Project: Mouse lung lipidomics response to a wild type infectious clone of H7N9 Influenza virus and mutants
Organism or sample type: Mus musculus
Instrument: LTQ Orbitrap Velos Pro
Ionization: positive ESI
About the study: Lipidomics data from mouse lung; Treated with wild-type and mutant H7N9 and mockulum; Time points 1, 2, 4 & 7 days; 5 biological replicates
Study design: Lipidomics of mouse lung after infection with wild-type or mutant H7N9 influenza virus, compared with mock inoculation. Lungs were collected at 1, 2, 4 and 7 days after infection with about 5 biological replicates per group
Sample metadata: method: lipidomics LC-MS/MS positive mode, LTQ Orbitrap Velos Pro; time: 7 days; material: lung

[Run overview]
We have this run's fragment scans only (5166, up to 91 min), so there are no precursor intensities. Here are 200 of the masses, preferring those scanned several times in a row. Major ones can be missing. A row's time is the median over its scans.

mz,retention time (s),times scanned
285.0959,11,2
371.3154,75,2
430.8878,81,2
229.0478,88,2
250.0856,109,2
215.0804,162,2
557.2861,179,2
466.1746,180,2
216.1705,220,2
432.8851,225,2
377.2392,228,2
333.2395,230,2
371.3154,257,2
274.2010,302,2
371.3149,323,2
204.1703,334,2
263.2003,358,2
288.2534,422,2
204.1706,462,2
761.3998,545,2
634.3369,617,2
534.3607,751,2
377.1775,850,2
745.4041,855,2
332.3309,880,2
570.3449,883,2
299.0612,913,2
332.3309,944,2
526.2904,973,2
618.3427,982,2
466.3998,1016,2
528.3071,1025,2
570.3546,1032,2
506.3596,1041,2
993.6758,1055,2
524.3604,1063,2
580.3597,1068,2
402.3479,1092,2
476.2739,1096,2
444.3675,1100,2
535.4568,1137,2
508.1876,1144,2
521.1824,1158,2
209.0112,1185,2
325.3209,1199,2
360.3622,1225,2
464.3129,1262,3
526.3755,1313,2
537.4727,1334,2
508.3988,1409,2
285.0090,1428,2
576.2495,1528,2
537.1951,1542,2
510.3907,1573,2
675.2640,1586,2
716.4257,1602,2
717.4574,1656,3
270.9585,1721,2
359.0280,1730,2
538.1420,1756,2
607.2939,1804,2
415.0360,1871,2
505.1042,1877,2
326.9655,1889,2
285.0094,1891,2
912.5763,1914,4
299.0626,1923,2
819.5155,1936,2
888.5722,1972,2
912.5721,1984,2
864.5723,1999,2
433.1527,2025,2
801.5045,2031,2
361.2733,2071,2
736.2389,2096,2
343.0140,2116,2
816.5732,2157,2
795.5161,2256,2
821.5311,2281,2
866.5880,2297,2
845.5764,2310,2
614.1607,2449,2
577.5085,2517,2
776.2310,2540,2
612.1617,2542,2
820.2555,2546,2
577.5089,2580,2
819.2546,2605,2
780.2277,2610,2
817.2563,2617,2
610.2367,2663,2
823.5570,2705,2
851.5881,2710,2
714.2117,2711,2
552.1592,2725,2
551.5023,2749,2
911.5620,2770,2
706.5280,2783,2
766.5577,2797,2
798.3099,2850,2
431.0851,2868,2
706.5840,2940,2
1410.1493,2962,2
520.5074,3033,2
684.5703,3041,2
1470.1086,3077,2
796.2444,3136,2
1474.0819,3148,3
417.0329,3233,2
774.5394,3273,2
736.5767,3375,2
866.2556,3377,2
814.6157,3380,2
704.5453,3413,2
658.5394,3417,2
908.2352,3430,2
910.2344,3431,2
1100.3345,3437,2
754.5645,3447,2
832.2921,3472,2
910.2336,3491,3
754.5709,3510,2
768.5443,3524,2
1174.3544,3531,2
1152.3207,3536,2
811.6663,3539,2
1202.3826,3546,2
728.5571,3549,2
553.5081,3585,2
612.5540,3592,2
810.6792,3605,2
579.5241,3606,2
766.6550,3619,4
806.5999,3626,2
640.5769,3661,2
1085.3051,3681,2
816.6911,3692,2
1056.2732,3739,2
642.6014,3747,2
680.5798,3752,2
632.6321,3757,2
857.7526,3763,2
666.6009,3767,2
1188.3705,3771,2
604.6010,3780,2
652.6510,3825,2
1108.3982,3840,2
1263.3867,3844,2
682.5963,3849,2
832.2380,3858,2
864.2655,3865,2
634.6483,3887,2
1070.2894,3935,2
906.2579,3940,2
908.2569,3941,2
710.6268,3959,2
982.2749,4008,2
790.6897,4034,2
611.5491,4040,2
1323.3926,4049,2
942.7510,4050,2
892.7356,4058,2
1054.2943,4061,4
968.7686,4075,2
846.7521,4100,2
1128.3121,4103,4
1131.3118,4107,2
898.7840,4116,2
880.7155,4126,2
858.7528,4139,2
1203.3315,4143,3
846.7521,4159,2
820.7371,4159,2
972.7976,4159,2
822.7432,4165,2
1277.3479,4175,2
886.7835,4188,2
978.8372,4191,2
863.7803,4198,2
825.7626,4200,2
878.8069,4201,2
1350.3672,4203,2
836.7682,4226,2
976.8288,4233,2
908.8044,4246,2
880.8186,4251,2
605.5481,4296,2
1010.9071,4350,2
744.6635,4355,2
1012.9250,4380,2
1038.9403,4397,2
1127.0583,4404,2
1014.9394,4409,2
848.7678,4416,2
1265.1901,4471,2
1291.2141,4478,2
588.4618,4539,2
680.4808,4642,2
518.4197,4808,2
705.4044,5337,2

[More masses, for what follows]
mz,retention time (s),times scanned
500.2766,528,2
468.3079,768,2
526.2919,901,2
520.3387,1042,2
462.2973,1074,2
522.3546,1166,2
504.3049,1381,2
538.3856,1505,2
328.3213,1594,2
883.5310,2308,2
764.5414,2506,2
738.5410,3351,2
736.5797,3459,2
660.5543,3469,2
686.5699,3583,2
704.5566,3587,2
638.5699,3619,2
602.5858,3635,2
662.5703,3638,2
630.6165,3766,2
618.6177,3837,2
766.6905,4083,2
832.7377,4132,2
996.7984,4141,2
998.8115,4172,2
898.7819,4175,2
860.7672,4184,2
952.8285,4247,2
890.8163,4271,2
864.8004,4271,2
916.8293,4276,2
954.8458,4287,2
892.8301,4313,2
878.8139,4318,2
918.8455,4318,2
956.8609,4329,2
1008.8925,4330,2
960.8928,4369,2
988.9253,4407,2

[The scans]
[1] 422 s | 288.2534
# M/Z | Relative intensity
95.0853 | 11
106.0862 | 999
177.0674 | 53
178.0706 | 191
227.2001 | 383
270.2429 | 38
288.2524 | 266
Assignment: [M+H]+ of C16H33NO3; probably Lauryl diethanolamide, CCCCCCCCCCCC(=O)N(CCO)CCO or a near isomer. Class: Fatty Acyls.
Peak formulas, by exact mass: 106.0862: C4H12NO2+; 227.2001: C14H27O2+; 288.2524: C16H34NO3+ precursor
Candidates for C16H33NO3 [M+H]+, with the chance of each: Lauryl diethanolamide, CCCCCCCCCCCC(=O)N(CCO)CCO (0.43); none of these (0.57)

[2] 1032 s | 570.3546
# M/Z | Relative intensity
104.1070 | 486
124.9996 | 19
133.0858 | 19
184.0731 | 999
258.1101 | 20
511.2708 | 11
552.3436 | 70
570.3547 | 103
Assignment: [M+H]+ of LPC 22:5, C30H52NO7P (rule-based lipid annotation).
Peak formulas, by exact mass: 104.1070: C5H14NO+; 184.0731: C5H15NO4P+; 552.3436: C30H51NO6P+; 570.3547: C30H53NO7P+ precursor

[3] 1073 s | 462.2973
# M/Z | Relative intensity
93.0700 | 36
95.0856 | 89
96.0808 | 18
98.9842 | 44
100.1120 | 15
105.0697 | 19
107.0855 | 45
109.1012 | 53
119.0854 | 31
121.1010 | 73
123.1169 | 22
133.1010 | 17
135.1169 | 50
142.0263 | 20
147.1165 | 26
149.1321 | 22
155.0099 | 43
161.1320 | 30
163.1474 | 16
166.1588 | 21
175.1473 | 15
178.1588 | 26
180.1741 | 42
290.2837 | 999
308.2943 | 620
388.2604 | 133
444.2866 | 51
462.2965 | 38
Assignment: Likely the lipid LPE O-18:3 (C23H44NO6P, [M+H]+).
Peak formulas, by exact mass: 95.0856: C7H11+; 98.9842: H4O4P+; 107.0855: C8H11+; 109.1012: C8H13+; 121.1010: C9H13+; 135.1169: C10H15+; 155.0099: C3H8O5P+; 180.1741: C12H22N+; 290.2837: C20H36N+; 308.2943: C20H38NO+; 388.2604: C20H39NO4P+; 444.2866: C23H43NO5P+; 462.2965: C23H45NO6P+ precursor

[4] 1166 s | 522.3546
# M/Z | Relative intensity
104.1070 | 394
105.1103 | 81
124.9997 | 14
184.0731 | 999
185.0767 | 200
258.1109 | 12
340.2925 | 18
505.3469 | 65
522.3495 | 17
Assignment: Lipid: LPC 18:1 (C26H52NO7P, [M+H]+).
Peak formulas, by exact mass: 104.1070: C5H14NO+; 184.0731: C5H15NO4P+; 522.3495: C26H53NO7P+ precursor

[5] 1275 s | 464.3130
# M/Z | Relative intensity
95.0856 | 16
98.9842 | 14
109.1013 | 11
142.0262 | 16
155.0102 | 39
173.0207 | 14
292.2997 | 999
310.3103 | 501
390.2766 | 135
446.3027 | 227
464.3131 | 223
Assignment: Lipid LPE O-18:2 (C23H46NO6P, [M+H]+); chains and positions are not fixed.
Peak formulas, by exact mass: 292.2997: C20H38N+; 310.3103: C20H40NO+; 390.2766: C20H41NO4P+; 446.3027: C23H45NO5P+; 464.3131: C23H47NO6P+ precursor

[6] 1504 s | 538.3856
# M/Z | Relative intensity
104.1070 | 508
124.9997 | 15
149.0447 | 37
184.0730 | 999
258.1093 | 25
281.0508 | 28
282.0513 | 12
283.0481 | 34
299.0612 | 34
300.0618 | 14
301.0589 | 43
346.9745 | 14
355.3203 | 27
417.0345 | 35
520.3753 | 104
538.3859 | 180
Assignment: lysophosphatidylcholine; LPC 19:0; C27H56NO7P; [M+H]+.
Peak formulas, by exact mass: 104.1070: C5H14NO+; 184.0730: C5H15NO4P+; 520.3753: C27H55NO6P+; 538.3859: C27H57NO7P+ precursor

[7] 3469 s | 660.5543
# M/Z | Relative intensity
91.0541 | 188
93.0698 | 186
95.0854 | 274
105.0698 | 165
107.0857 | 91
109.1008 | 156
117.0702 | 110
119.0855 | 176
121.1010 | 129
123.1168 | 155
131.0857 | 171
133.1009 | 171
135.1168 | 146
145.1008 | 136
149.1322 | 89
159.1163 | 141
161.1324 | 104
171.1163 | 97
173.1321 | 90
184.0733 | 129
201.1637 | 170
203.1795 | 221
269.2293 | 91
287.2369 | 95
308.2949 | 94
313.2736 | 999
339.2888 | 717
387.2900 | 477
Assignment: diacylglycerol; DG 38:5; C41H70O5; [M+NH4]+.
Peak formulas, by exact mass: 91.0541: C7H7+; 93.0698: C7H9+; 95.0854: C7H11+; 105.0698: C8H9+; 107.0857: C8H11+; 109.1008: C8H13+; 117.0702: C9H9+; 119.0855: C9H11+; 121.1010: C9H13+; 123.1168: C9H15+; 131.0857: C10H11+; 133.1009: C10H13+; 135.1168: C10H15+; 145.1008: C11H13+; 149.1322: C11H17+; 159.1163: C12H15+; 161.1324: C12H17+; 171.1163: C13H15+; 173.1321: C13H17+; 201.1637: C15H21+; 203.1795: C15H23+; 287.2369: C20H31O+; 308.2949: C20H38NO+; 313.2736: C19H37O3+; 339.2888: C21H39O3+; 387.2900: C25H39O3+

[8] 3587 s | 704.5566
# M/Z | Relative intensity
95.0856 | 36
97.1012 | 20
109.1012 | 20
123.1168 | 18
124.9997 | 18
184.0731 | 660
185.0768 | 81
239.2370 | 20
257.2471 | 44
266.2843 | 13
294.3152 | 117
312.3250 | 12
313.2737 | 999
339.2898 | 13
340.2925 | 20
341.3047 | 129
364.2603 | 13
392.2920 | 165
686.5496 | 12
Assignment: ether phosphatidylcholine; PC O-31:1; C39H78NO7P; [M+H]+. Sum composition; the individual chains are not resolved.
Peak formulas, by exact mass: 184.0731: C5H15NO4P+; 257.2471: C16H33O2+; 294.3152: C20H40N+; 313.2737: C19H37O3+; 341.3047: C21H41O3+; 392.2920: C20H43NO4P+

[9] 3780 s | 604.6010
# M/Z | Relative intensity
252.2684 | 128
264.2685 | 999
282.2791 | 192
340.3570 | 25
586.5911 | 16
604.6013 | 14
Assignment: The fragments point to ceramide: Cer 18:1;O2/22:0, C40H79NO3, [M+H-H2O]+.
Peak formulas, by exact mass: 252.2684: C17H34N+; 264.2685: C18H34N+; 282.2791: C18H36NO+; 604.6013: C40H78NO2+ precursor

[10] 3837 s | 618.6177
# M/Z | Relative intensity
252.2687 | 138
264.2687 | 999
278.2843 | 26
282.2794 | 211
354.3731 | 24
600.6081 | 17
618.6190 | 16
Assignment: Lipid: Cer 18:1;O2/23:0 (C41H81NO3, [M+H-H2O]+).
Peak formulas, by exact mass: 252.2687: C17H34N+; 264.2687: C18H34N+; 282.2794: C18H36NO+; 618.6190: C41H80NO2+ precursor

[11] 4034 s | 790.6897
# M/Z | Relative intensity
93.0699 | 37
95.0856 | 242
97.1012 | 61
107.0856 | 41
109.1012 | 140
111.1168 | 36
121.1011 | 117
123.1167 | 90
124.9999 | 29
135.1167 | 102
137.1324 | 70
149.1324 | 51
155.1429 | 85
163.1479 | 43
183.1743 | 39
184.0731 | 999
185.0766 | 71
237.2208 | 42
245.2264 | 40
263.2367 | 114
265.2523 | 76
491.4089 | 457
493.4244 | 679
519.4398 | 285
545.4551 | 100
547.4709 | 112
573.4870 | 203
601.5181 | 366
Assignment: [M+NH4]+ of TG 46:3, C49H88O6 (rule-based lipid annotation).
Peak formulas, by exact mass: 95.0856: C7H11+; 97.1012: C7H13+; 107.0856: C8H11+; 109.1012: C8H13+; 121.1011: C9H13+; 123.1167: C9H15+; 135.1167: C10H15+; 137.1324: C10H17+; 149.1324: C11H17+; 155.1429: C10H19O+; 163.1479: C12H19+; 237.2208: C16H29O+; 245.2264: C18H29+; 263.2367: C18H31O+; 265.2523: C18H33O+; 491.4089: C31H55O4+; 493.4244: C31H57O4+; 519.4398: C33H59O4+; 545.4551: C35H61O4+; 547.4709: C35H63O4+; 573.4870: C37H65O4+; 601.5181: C39H69O4+

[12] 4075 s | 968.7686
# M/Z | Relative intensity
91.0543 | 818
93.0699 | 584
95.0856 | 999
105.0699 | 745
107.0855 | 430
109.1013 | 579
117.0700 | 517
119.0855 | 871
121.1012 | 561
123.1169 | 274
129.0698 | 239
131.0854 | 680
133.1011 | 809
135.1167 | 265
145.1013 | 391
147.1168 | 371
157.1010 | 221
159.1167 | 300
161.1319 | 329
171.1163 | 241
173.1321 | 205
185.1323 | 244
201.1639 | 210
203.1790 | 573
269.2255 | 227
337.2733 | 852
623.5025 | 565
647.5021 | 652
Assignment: Lipid: TG 60:12 (C63H98O6, [M+NH4]+).
Peak formulas, by exact mass: 91.0543: C7H7+; 93.0699: C7H9+; 95.0856: C7H11+; 105.0699: C8H9+; 107.0855: C8H11+; 109.1013: C8H13+; 117.0700: C9H9+; 119.0855: C9H11+; 121.1012: C9H13+; 123.1169: C9H15+; 129.0698: C10H9+; 131.0854: C10H11+; 133.1011: C10H13+; 135.1167: C10H15+; 145.1013: C11H13+; 147.1168: C11H15+; 157.1010: C12H13+; 159.1167: C12H15+; 161.1319: C12H17+; 171.1163: C13H15+; 173.1321: C13H17+; 185.1323: C14H17+; 201.1639: C15H21+; 203.1790: C15H23+; 269.2255: C20H29+; 337.2733: C21H37O3+; 623.5025: C41H67O4+; 647.5021: C43H67O4+

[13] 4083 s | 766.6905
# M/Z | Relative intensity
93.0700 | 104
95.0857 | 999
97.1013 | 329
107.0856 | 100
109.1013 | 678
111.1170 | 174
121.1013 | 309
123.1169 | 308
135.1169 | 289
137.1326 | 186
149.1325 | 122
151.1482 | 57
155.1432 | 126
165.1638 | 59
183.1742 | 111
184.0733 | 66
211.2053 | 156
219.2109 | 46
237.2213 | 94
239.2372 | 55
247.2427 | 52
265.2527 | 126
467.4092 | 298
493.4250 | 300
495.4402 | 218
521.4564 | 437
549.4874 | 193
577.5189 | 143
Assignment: triacylglycerol; TG 44:1; C47H88O6; [M+NH4]+.
Peak formulas, by exact mass: 93.0700: C7H9+; 95.0857: C7H11+; 97.1013: C7H13+; 107.0856: C8H11+; 109.1013: C8H13+; 111.1170: C8H15+; 121.1013: C9H13+; 123.1169: C9H15+; 135.1169: C10H15+; 137.1326: C10H17+; 149.1325: C11H17+; 151.1482: C11H19+; 155.1432: C10H19O+; 165.1638: C12H21+; 183.1742: C12H23O+; 211.2053: C14H27O+; 219.2109: C16H27+; 237.2213: C16H29O+; 239.2372: C16H31O+; 247.2427: C18H31+; 265.2527: C18H33O+; 467.4092: C29H55O4+; 493.4250: C31H57O4+; 495.4402: C31H59O4+; 521.4564: C33H61O4+; 549.4874: C35H65O4+; 577.5189: C37H69O4+

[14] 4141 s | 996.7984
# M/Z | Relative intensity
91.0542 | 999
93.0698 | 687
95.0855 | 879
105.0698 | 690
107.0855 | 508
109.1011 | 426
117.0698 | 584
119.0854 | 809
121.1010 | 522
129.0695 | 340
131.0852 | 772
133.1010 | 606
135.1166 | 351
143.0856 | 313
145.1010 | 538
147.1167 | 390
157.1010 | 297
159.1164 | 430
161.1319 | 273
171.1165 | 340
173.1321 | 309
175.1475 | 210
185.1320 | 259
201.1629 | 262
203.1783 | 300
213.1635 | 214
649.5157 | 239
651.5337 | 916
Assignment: Level 3: TG 62:12 | C65H102O6 | [M+NH4]+.
Peak formulas, by exact mass: 91.0542: C7H7+; 93.0698: C7H9+; 95.0855: C7H11+; 105.0698: C8H9+; 107.0855: C8H11+; 109.1011: C8H13+; 117.0698: C9H9+; 119.0854: C9H11+; 121.1010: C9H13+; 129.0695: C10H9+; 131.0852: C10H11+; 133.1010: C10H13+; 135.1166: C10H15+; 143.0856: C11H11+; 145.1010: C11H13+; 147.1167: C11H15+; 157.1010: C12H13+; 159.1164: C12H15+; 161.1319: C12H17+; 171.1165: C13H15+; 173.1321: C13H17+; 175.1475: C13H19+; 185.1320: C14H17+; 201.1629: C15H21+; 213.1635: C16H21+; 651.5337: C43H71O4+

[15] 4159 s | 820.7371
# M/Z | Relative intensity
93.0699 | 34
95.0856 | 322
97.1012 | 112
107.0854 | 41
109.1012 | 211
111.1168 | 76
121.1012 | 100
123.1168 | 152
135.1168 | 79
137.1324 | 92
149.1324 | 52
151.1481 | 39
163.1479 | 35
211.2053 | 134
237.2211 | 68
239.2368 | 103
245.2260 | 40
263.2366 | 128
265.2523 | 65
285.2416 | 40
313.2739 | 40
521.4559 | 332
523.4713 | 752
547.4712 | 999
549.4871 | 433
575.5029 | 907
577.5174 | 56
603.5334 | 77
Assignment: [M+NH4]+ of TG 48:2, C51H94O6 (rule-based lipid annotation).
Peak formulas, by exact mass: 95.0856: C7H11+; 97.1012: C7H13+; 107.0854: C8H11+; 109.1012: C8H13+; 111.1168: C8H15+; 121.1012: C9H13+; 123.1168: C9H15+; 135.1168: C10H15+; 137.1324: C10H17+; 149.1324: C11H17+; 211.2053: C14H27O+; 237.2211: C16H29O+; 239.2368: C16H31O+; 245.2260: C18H29+; 263.2366: C18H31O+; 265.2523: C18H33O+; 285.2416: C17H33O3+; 521.4559: C33H61O4+; 523.4713: C33H63O4+; 547.4712: C35H63O4+; 549.4871: C35H65O4+; 575.5029: C37H67O4+; 577.5174: C37H69O4+; 603.5334: C39H71O4+

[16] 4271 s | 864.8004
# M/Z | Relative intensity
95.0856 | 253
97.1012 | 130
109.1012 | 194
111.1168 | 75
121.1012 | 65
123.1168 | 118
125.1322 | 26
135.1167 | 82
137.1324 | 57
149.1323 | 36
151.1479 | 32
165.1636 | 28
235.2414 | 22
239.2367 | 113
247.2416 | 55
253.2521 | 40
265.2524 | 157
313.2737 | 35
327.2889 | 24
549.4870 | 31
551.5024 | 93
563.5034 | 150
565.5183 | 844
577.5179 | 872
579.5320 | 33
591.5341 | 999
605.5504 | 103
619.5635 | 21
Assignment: Level 3: TG 51:1 | C54H102O6 | [M+NH4]+.
Peak formulas, by exact mass: 95.0856: C7H11+; 97.1012: C7H13+; 109.1012: C8H13+; 111.1168: C8H15+; 121.1012: C9H13+; 123.1168: C9H15+; 135.1167: C10H15+; 137.1324: C10H17+; 239.2367: C16H31O+; 247.2416: C18H31+; 265.2524: C18H33O+; 551.5024: C35H67O4+; 563.5034: C36H67O4+; 565.5183: C36H69O4+; 577.5179: C37H69O4+; 591.5341: C38H71O4+; 605.5504: C39H73O4+

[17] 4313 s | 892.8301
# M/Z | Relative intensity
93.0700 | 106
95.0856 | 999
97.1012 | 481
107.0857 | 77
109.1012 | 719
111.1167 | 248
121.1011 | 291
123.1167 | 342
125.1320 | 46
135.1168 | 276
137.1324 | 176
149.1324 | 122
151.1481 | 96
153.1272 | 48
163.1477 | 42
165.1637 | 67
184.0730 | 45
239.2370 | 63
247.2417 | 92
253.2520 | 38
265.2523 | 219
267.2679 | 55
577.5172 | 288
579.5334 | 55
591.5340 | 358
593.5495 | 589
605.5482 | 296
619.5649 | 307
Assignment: [M+NH4]+ of TG 53:1, C56H106O6 (rule-based lipid annotation).
Peak formulas, by exact mass: 93.0700: C7H9+; 95.0856: C7H11+; 97.1012: C7H13+; 107.0857: C8H11+; 109.1012: C8H13+; 111.1167: C8H15+; 121.1011: C9H13+; 123.1167: C9H15+; 125.1320: C9H17+; 135.1168: C10H15+; 137.1324: C10H17+; 149.1324: C11H17+; 151.1481: C11H19+; 153.1272: C10H17O+; 163.1477: C12H19+; 165.1637: C12H21+; 239.2370: C16H31O+; 247.2417: C18H31+; 265.2523: C18H33O+; 267.2679: C18H35O+; 577.5172: C37H69O4+; 579.5334: C37H71O4+; 591.5340: C38H71O4+; 593.5495: C38H73O4+; 605.5482: C39H73O4+; 619.5649: C40H75O4+

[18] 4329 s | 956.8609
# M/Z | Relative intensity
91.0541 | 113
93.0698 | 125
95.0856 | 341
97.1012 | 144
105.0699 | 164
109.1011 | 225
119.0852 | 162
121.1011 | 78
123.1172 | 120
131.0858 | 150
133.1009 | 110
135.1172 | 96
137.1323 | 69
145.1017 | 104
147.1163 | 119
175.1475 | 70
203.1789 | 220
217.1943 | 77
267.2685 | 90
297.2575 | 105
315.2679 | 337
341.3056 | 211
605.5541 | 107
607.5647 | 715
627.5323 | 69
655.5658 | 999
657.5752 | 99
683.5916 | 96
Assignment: Level 3: TG 58:4 | C61H110O6 | [M+NH4]+.
Peak formulas, by exact mass: 91.0541: C7H7+; 93.0698: C7H9+; 95.0856: C7H11+; 97.1012: C7H13+; 105.0699: C8H9+; 109.1011: C8H13+; 119.0852: C9H11+; 121.1011: C9H13+; 123.1172: C9H15+; 131.0858: C10H11+; 133.1009: C10H13+; 135.1172: C10H15+; 137.1323: C10H17+; 145.1017: C11H13+; 147.1163: C11H15+; 175.1475: C13H19+; 203.1789: C15H23+; 217.1943: C16H25+; 267.2685: C18H35O+; 297.2575: C22H33+; 315.2679: C22H35O+; 341.3056: C21H41O3+; 607.5647: C39H75O4+; 627.5323: C41H71O4+; 655.5658: C43H75O4+

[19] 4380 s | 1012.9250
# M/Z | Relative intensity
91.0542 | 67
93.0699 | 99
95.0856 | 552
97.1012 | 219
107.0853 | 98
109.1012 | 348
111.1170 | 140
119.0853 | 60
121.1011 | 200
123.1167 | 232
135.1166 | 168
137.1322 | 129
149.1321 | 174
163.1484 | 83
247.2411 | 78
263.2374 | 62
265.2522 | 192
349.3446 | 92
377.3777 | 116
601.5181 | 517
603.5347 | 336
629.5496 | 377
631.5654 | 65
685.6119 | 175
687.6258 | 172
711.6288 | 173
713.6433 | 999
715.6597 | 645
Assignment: [M+NH4]+ of TG 62:4, C65H118O6 (rule-based lipid annotation).
Peak formulas, by exact mass: 91.0542: C7H7+; 93.0699: C7H9+; 95.0856: C7H11+; 97.1012: C7H13+; 107.0853: C8H11+; 109.1012: C8H13+; 111.1170: C8H15+; 119.0853: C9H11+; 121.1011: C9H13+; 123.1167: C9H15+; 135.1166: C10H15+; 137.1322: C10H17+; 149.1321: C11H17+; 163.1484: C12H19+; 247.2411: C18H31+; 263.2374: C18H31O+; 265.2522: C18H33O+; 377.3777: C26H49O+; 601.5181: C39H69O4+; 603.5347: C39H71O4+; 629.5496: C41H73O4+; 631.5654: C41H75O4+; 685.6119: C45H81O4+; 687.6258: C45H83O4+; 711.6288: C47H83O4+; 713.6433: C47H85O4+; 715.6597: C47H87O4+

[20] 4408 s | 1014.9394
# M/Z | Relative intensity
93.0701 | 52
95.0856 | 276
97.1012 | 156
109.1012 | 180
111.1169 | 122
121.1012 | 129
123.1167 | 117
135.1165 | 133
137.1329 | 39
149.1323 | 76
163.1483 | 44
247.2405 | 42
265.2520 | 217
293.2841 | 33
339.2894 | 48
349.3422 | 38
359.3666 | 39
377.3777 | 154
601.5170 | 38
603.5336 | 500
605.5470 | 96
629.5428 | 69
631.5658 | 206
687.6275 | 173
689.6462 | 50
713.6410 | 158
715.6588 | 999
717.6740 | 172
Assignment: triacylglycerol; TG 62:3; C65H120O6; [M+NH4]+. Sum composition; the individual chains are not resolved.
Peak formulas, by exact mass: 93.0701: C7H9+; 95.0856: C7H11+; 97.1012: C7H13+; 109.1012: C8H13+; 111.1169: C8H15+; 121.1012: C9H13+; 123.1167: C9H15+; 135.1165: C10H15+; 149.1323: C11H17+; 163.1483: C12H19+; 265.2520: C18H33O+; 339.2894: C21H39O3+; 377.3777: C26H49O+; 603.5336: C39H71O4+; 631.5658: C41H75O4+; 687.6275: C45H83O4+; 689.6462: C45H85O4+; 713.6410: C47H85O4+; 715.6588: C47H87O4+; 717.6740: C47H89O4+

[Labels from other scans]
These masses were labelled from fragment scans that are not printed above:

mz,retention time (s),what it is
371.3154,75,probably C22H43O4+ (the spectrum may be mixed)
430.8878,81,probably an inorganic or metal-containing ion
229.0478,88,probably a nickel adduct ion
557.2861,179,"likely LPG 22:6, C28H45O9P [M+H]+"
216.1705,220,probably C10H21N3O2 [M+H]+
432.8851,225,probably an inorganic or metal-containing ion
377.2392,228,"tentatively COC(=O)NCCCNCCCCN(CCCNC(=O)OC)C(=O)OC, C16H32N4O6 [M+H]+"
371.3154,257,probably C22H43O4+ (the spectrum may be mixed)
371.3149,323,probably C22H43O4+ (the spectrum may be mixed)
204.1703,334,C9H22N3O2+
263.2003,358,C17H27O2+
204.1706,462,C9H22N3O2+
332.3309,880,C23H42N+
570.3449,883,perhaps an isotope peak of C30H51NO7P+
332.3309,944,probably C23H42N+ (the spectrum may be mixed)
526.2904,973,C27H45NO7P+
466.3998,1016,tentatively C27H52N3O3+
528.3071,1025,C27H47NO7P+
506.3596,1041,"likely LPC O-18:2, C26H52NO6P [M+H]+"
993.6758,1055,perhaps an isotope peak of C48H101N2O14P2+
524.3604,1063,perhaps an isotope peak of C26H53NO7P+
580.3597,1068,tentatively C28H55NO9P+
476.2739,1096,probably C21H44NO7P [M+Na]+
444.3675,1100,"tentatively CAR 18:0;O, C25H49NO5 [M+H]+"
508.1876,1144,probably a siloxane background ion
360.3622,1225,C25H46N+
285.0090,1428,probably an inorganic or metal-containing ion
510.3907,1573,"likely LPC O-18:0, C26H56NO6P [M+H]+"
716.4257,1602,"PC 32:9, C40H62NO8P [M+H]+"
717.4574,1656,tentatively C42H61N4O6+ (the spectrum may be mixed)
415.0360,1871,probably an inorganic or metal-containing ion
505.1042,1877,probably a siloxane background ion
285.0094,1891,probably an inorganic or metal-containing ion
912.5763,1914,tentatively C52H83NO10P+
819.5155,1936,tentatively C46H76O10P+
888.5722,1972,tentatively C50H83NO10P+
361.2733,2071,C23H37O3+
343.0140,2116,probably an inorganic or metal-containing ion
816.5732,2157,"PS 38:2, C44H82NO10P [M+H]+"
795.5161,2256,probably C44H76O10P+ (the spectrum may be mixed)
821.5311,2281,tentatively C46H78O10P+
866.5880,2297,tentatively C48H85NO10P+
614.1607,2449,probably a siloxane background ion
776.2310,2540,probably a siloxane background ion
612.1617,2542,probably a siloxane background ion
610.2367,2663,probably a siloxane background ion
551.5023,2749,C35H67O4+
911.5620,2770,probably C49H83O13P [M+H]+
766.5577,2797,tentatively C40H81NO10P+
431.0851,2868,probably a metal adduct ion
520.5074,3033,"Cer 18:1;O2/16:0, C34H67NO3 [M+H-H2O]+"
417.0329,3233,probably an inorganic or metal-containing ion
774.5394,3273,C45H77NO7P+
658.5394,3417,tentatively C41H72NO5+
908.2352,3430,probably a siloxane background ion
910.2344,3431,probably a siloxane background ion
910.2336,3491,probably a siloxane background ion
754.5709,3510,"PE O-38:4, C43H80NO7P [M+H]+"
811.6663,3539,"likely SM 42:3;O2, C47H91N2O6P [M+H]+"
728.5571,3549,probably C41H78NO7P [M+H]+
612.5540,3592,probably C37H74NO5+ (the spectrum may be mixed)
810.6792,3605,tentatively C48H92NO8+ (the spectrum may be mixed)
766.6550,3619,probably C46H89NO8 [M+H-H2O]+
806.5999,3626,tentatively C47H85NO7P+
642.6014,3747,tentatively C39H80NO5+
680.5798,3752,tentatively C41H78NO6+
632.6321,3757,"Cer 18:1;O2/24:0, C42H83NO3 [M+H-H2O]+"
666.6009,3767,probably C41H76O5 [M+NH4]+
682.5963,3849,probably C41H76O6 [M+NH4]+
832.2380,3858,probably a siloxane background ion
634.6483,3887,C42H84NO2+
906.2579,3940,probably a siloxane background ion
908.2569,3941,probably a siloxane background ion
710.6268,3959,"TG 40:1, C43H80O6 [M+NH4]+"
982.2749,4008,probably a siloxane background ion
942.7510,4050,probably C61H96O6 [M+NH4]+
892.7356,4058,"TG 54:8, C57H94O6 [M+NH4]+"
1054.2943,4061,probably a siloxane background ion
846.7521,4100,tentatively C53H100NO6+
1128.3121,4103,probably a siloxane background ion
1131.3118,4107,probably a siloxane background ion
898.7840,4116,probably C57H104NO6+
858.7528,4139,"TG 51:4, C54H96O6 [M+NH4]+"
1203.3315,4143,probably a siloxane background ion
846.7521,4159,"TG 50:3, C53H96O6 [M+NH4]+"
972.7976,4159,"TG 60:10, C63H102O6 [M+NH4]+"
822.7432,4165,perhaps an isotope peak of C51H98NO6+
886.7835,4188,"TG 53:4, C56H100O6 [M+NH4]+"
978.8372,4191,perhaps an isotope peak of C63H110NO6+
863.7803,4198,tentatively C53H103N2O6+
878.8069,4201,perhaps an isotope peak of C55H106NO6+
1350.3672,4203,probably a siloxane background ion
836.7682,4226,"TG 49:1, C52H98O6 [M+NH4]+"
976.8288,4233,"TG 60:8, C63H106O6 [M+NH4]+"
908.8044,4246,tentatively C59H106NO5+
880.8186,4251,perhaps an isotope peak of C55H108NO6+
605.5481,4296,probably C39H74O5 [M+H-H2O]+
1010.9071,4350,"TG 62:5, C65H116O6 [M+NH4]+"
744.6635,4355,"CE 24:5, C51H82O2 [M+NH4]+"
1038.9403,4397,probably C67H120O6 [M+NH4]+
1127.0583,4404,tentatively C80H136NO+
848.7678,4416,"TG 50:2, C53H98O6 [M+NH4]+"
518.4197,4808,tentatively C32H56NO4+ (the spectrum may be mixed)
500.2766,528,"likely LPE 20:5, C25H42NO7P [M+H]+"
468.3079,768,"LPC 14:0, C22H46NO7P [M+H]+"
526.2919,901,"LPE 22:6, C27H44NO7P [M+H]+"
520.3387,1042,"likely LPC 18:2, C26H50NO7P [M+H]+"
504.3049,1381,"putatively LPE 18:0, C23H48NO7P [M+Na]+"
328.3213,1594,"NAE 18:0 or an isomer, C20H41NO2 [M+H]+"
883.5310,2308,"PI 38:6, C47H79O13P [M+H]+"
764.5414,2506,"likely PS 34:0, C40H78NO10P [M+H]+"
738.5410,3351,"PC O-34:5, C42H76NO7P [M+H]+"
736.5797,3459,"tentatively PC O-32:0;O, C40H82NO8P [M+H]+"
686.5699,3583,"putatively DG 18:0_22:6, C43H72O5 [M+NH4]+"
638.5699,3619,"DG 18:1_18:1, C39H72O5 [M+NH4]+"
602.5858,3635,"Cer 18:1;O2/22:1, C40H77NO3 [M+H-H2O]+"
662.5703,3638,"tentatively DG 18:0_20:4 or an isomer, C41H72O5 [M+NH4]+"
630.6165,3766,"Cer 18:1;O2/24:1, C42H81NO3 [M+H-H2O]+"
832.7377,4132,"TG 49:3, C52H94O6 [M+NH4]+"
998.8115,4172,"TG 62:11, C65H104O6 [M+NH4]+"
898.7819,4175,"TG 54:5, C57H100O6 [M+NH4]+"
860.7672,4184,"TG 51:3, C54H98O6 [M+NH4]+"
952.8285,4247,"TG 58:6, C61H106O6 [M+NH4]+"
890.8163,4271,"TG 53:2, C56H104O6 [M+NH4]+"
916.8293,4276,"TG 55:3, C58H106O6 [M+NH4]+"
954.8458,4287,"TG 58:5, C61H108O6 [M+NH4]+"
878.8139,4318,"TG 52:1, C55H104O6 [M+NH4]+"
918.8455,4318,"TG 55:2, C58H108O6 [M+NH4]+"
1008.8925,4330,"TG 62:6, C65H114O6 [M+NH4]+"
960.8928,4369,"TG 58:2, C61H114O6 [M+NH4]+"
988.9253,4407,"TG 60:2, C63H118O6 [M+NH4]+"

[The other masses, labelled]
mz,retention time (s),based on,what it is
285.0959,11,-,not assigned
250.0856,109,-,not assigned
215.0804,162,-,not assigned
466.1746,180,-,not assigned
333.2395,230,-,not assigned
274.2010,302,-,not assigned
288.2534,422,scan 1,"likely Lauryl diethanolamide or an isomer, C16H33NO3 [M+H]+, usually a lab contaminant"
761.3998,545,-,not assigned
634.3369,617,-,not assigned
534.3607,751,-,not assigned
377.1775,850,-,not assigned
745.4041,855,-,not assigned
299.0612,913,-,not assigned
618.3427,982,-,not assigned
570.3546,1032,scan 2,"LPC 22:5, C30H52NO7P [M+H]+"
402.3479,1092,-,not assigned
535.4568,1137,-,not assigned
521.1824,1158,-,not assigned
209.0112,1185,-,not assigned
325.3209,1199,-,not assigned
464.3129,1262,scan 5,"LPE O-18:2, C23H46NO6P [M+H]+"
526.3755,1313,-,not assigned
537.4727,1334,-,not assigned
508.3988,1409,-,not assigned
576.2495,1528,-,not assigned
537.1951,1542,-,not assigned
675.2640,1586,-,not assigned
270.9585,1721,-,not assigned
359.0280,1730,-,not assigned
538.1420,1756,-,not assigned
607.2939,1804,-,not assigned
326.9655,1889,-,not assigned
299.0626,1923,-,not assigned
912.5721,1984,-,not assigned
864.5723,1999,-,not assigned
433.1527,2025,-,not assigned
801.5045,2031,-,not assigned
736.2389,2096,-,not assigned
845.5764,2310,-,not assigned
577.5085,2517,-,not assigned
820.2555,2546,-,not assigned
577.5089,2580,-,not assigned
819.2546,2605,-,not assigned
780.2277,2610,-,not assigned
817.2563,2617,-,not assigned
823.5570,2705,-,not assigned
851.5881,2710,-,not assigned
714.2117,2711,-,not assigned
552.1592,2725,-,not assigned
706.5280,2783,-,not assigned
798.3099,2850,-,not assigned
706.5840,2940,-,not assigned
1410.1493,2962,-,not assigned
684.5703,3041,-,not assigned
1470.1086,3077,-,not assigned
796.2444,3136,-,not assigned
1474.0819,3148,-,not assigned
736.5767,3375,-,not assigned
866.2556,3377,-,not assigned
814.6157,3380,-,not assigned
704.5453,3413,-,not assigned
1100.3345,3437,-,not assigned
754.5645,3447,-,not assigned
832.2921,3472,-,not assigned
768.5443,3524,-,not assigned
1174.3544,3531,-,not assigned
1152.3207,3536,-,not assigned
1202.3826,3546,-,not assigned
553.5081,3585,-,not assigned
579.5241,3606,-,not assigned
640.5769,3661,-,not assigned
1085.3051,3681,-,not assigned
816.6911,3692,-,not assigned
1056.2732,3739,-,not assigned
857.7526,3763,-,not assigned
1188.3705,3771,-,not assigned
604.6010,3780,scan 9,"Cer 18:1;O2/22:0, C40H79NO3 [M+H-H2O]+"
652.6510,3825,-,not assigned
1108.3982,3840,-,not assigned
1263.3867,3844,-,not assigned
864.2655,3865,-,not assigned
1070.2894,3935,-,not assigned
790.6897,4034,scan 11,"TG 46:3, C49H88O6 [M+NH4]+"
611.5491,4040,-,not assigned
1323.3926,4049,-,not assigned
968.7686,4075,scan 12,"TG 60:12, C63H98O6 [M+NH4]+"
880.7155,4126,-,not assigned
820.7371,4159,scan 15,"TG 48:2, C51H94O6 [M+NH4]+"
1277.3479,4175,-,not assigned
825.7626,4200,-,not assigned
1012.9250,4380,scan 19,"TG 62:4, C65H118O6 [M+NH4]+"
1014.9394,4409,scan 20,"TG 62:3, C65H120O6 [M+NH4]+"
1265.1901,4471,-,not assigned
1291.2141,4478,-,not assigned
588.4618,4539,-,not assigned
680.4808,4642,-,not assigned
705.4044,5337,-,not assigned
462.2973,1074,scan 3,"likely LPE O-18:3, C23H44NO6P [M+H]+"
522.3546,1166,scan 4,"LPC 18:1, C26H52NO7P [M+H]+"
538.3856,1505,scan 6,"LPC 19:0, C27H56NO7P [M+H]+"
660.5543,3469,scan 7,"DG 38:5, C41H70O5 [M+NH4]+"
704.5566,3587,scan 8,"PC O-31:1, C39H78NO7P [M+H]+"
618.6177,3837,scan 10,"Cer 18:1;O2/23:0, C41H81NO3 [M+H-H2O]+"
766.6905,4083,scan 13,"TG 44:1, C47H88O6 [M+NH4]+"
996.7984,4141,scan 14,"TG 62:12, C65H102O6 [M+NH4]+"
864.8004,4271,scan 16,"TG 51:1, C54H102O6 [M+NH4]+"
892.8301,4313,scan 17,"TG 53:1, C56H106O6 [M+NH4]+"
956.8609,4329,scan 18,"TG 58:4, C61H110O6 [M+NH4]+"

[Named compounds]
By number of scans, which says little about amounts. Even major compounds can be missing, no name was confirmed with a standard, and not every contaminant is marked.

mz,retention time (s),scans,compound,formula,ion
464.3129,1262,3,LPE O-18:2,C23H46NO6P,[M+H]+
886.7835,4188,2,TG 53:4,C56H100O6,[M+NH4]+
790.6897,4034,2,TG 46:3,C49H88O6,[M+NH4]+
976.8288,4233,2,TG 60:8,C63H106O6,[M+NH4]+
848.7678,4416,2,TG 50:2,C53H98O6,[M+NH4]+
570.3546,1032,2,LPC 22:5,C30H52NO7P,[M+H]+
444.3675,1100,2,tentatively CAR 18:0;O,C25H49NO5,[M+H]+
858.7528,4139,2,TG 51:4,C54H96O6,[M+NH4]+
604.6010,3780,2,Cer 18:1;O2/22:0,C40H79NO3,[M+H-H2O]+
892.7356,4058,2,TG 54:8,C57H94O6,[M+NH4]+
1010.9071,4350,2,TG 62:5,C65H116O6,[M+NH4]+
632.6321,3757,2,Cer 18:1;O2/24:0,C42H83NO3,[M+H-H2O]+
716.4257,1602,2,PC 32:9,C40H62NO8P,[M+H]+
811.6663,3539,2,likely SM 42:3;O2,C47H91N2O6P,[M+H]+
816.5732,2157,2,PS 38:2,C44H82NO10P,[M+H]+
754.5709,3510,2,PE O-38:4,C43H80NO7P,[M+H]+
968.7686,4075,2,TG 60:12,C63H98O6,[M+NH4]+
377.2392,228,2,tentatively COC(=O)NCCCNCCCCN(CCCNC(=O)OC)C(=O)OC,C16H32N4O6,[M+H]+
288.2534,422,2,"likely Lauryl diethanolamide or an isomer, usually a lab contaminant",C16H33NO3,[M+H]+
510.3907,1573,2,likely LPC O-18:0,C26H56NO6P,[M+H]+
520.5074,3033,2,Cer 18:1;O2/16:0,C34H67NO3,[M+H-H2O]+
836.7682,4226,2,TG 49:1,C52H98O6,[M+NH4]+
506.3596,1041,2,likely LPC O-18:2,C26H52NO6P,[M+H]+
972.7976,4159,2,TG 60:10,C63H102O6,[M+NH4]+
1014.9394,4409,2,TG 62:3,C65H120O6,[M+NH4]+
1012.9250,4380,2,TG 62:4,C65H118O6,[M+NH4]+
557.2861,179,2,likely LPG 22:6,C28H45O9P,[M+H]+
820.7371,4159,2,TG 48:2,C51H94O6,[M+NH4]+
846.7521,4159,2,TG 50:3,C53H96O6,[M+NH4]+
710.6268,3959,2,TG 40:1,C43H80O6,[M+NH4]+
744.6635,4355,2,CE 24:5,C51H82O2,[M+NH4]+
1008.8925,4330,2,TG 62:6,C65H114O6,[M+NH4]+
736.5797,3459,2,tentatively PC O-32:0;O,C40H82NO8P,[M+H]+
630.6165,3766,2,Cer 18:1;O2/24:1,C42H81NO3,[M+H-H2O]+
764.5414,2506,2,likely PS 34:0,C40H78NO10P,[M+H]+
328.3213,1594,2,NAE 18:0 or an isomer,C20H41NO2,[M+H]+
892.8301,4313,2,TG 53:1,C56H106O6,[M+NH4]+
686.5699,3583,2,putatively DG 18:0_22:6,C43H72O5,[M+NH4]+
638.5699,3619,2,DG 18:1_18:1,C39H72O5,[M+NH4]+
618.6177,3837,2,Cer 18:1;O2/23:0,C41H81NO3,[M+H-H2O]+
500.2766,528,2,likely LPE 20:5,C25H42NO7P,[M+H]+
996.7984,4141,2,TG 62:12,C65H102O6,[M+NH4]+
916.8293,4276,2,TG 55:3,C58H106O6,[M+NH4]+
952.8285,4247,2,TG 58:6,C61H106O6,[M+NH4]+
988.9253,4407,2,TG 60:2,C63H118O6,[M+NH4]+
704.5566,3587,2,PC O-31:1,C39H78NO7P,[M+H]+
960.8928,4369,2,TG 58:2,C61H114O6,[M+NH4]+
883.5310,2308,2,PI 38:6,C47H79O13P,[M+H]+
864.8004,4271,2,TG 51:1,C54H102O6,[M+NH4]+
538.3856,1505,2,LPC 19:0,C27H56NO7P,[M+H]+
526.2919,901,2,LPE 22:6,C27H44NO7P,[M+H]+
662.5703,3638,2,tentatively DG 18:0_20:4 or an isomer,C41H72O5,[M+NH4]+
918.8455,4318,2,TG 55:2,C58H108O6,[M+NH4]+
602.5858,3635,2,Cer 18:1;O2/22:1,C40H77NO3,[M+H-H2O]+
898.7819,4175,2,TG 54:5,C57H100O6,[M+NH4]+
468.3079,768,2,LPC 14:0,C22H46NO7P,[M+H]+
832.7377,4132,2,TG 49:3,C52H94O6,[M+NH4]+
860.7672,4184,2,TG 51:3,C54H98O6,[M+NH4]+
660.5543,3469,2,DG 38:5,C41H70O5,[M+NH4]+
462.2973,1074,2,likely LPE O-18:3,C23H44NO6P,[M+H]+
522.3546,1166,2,LPC 18:1,C26H52NO7P,[M+H]+
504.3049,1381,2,putatively LPE 18:0,C23H48NO7P,[M+Na]+
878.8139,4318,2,TG 52:1,C55H104O6,[M+NH4]+
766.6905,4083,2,TG 44:1,C47H88O6,[M+NH4]+
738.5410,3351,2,PC O-34:5,C42H76NO7P,[M+H]+
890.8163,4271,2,TG 53:2,C56H104O6,[M+NH4]+
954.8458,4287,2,TG 58:5,C61H108O6,[M+NH4]+
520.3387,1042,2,likely LPC 18:2,C26H50NO7P,[M+H]+
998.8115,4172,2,TG 62:11,C65H104O6,[M+NH4]+
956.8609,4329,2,TG 58:4,C61H110O6,[M+NH4]+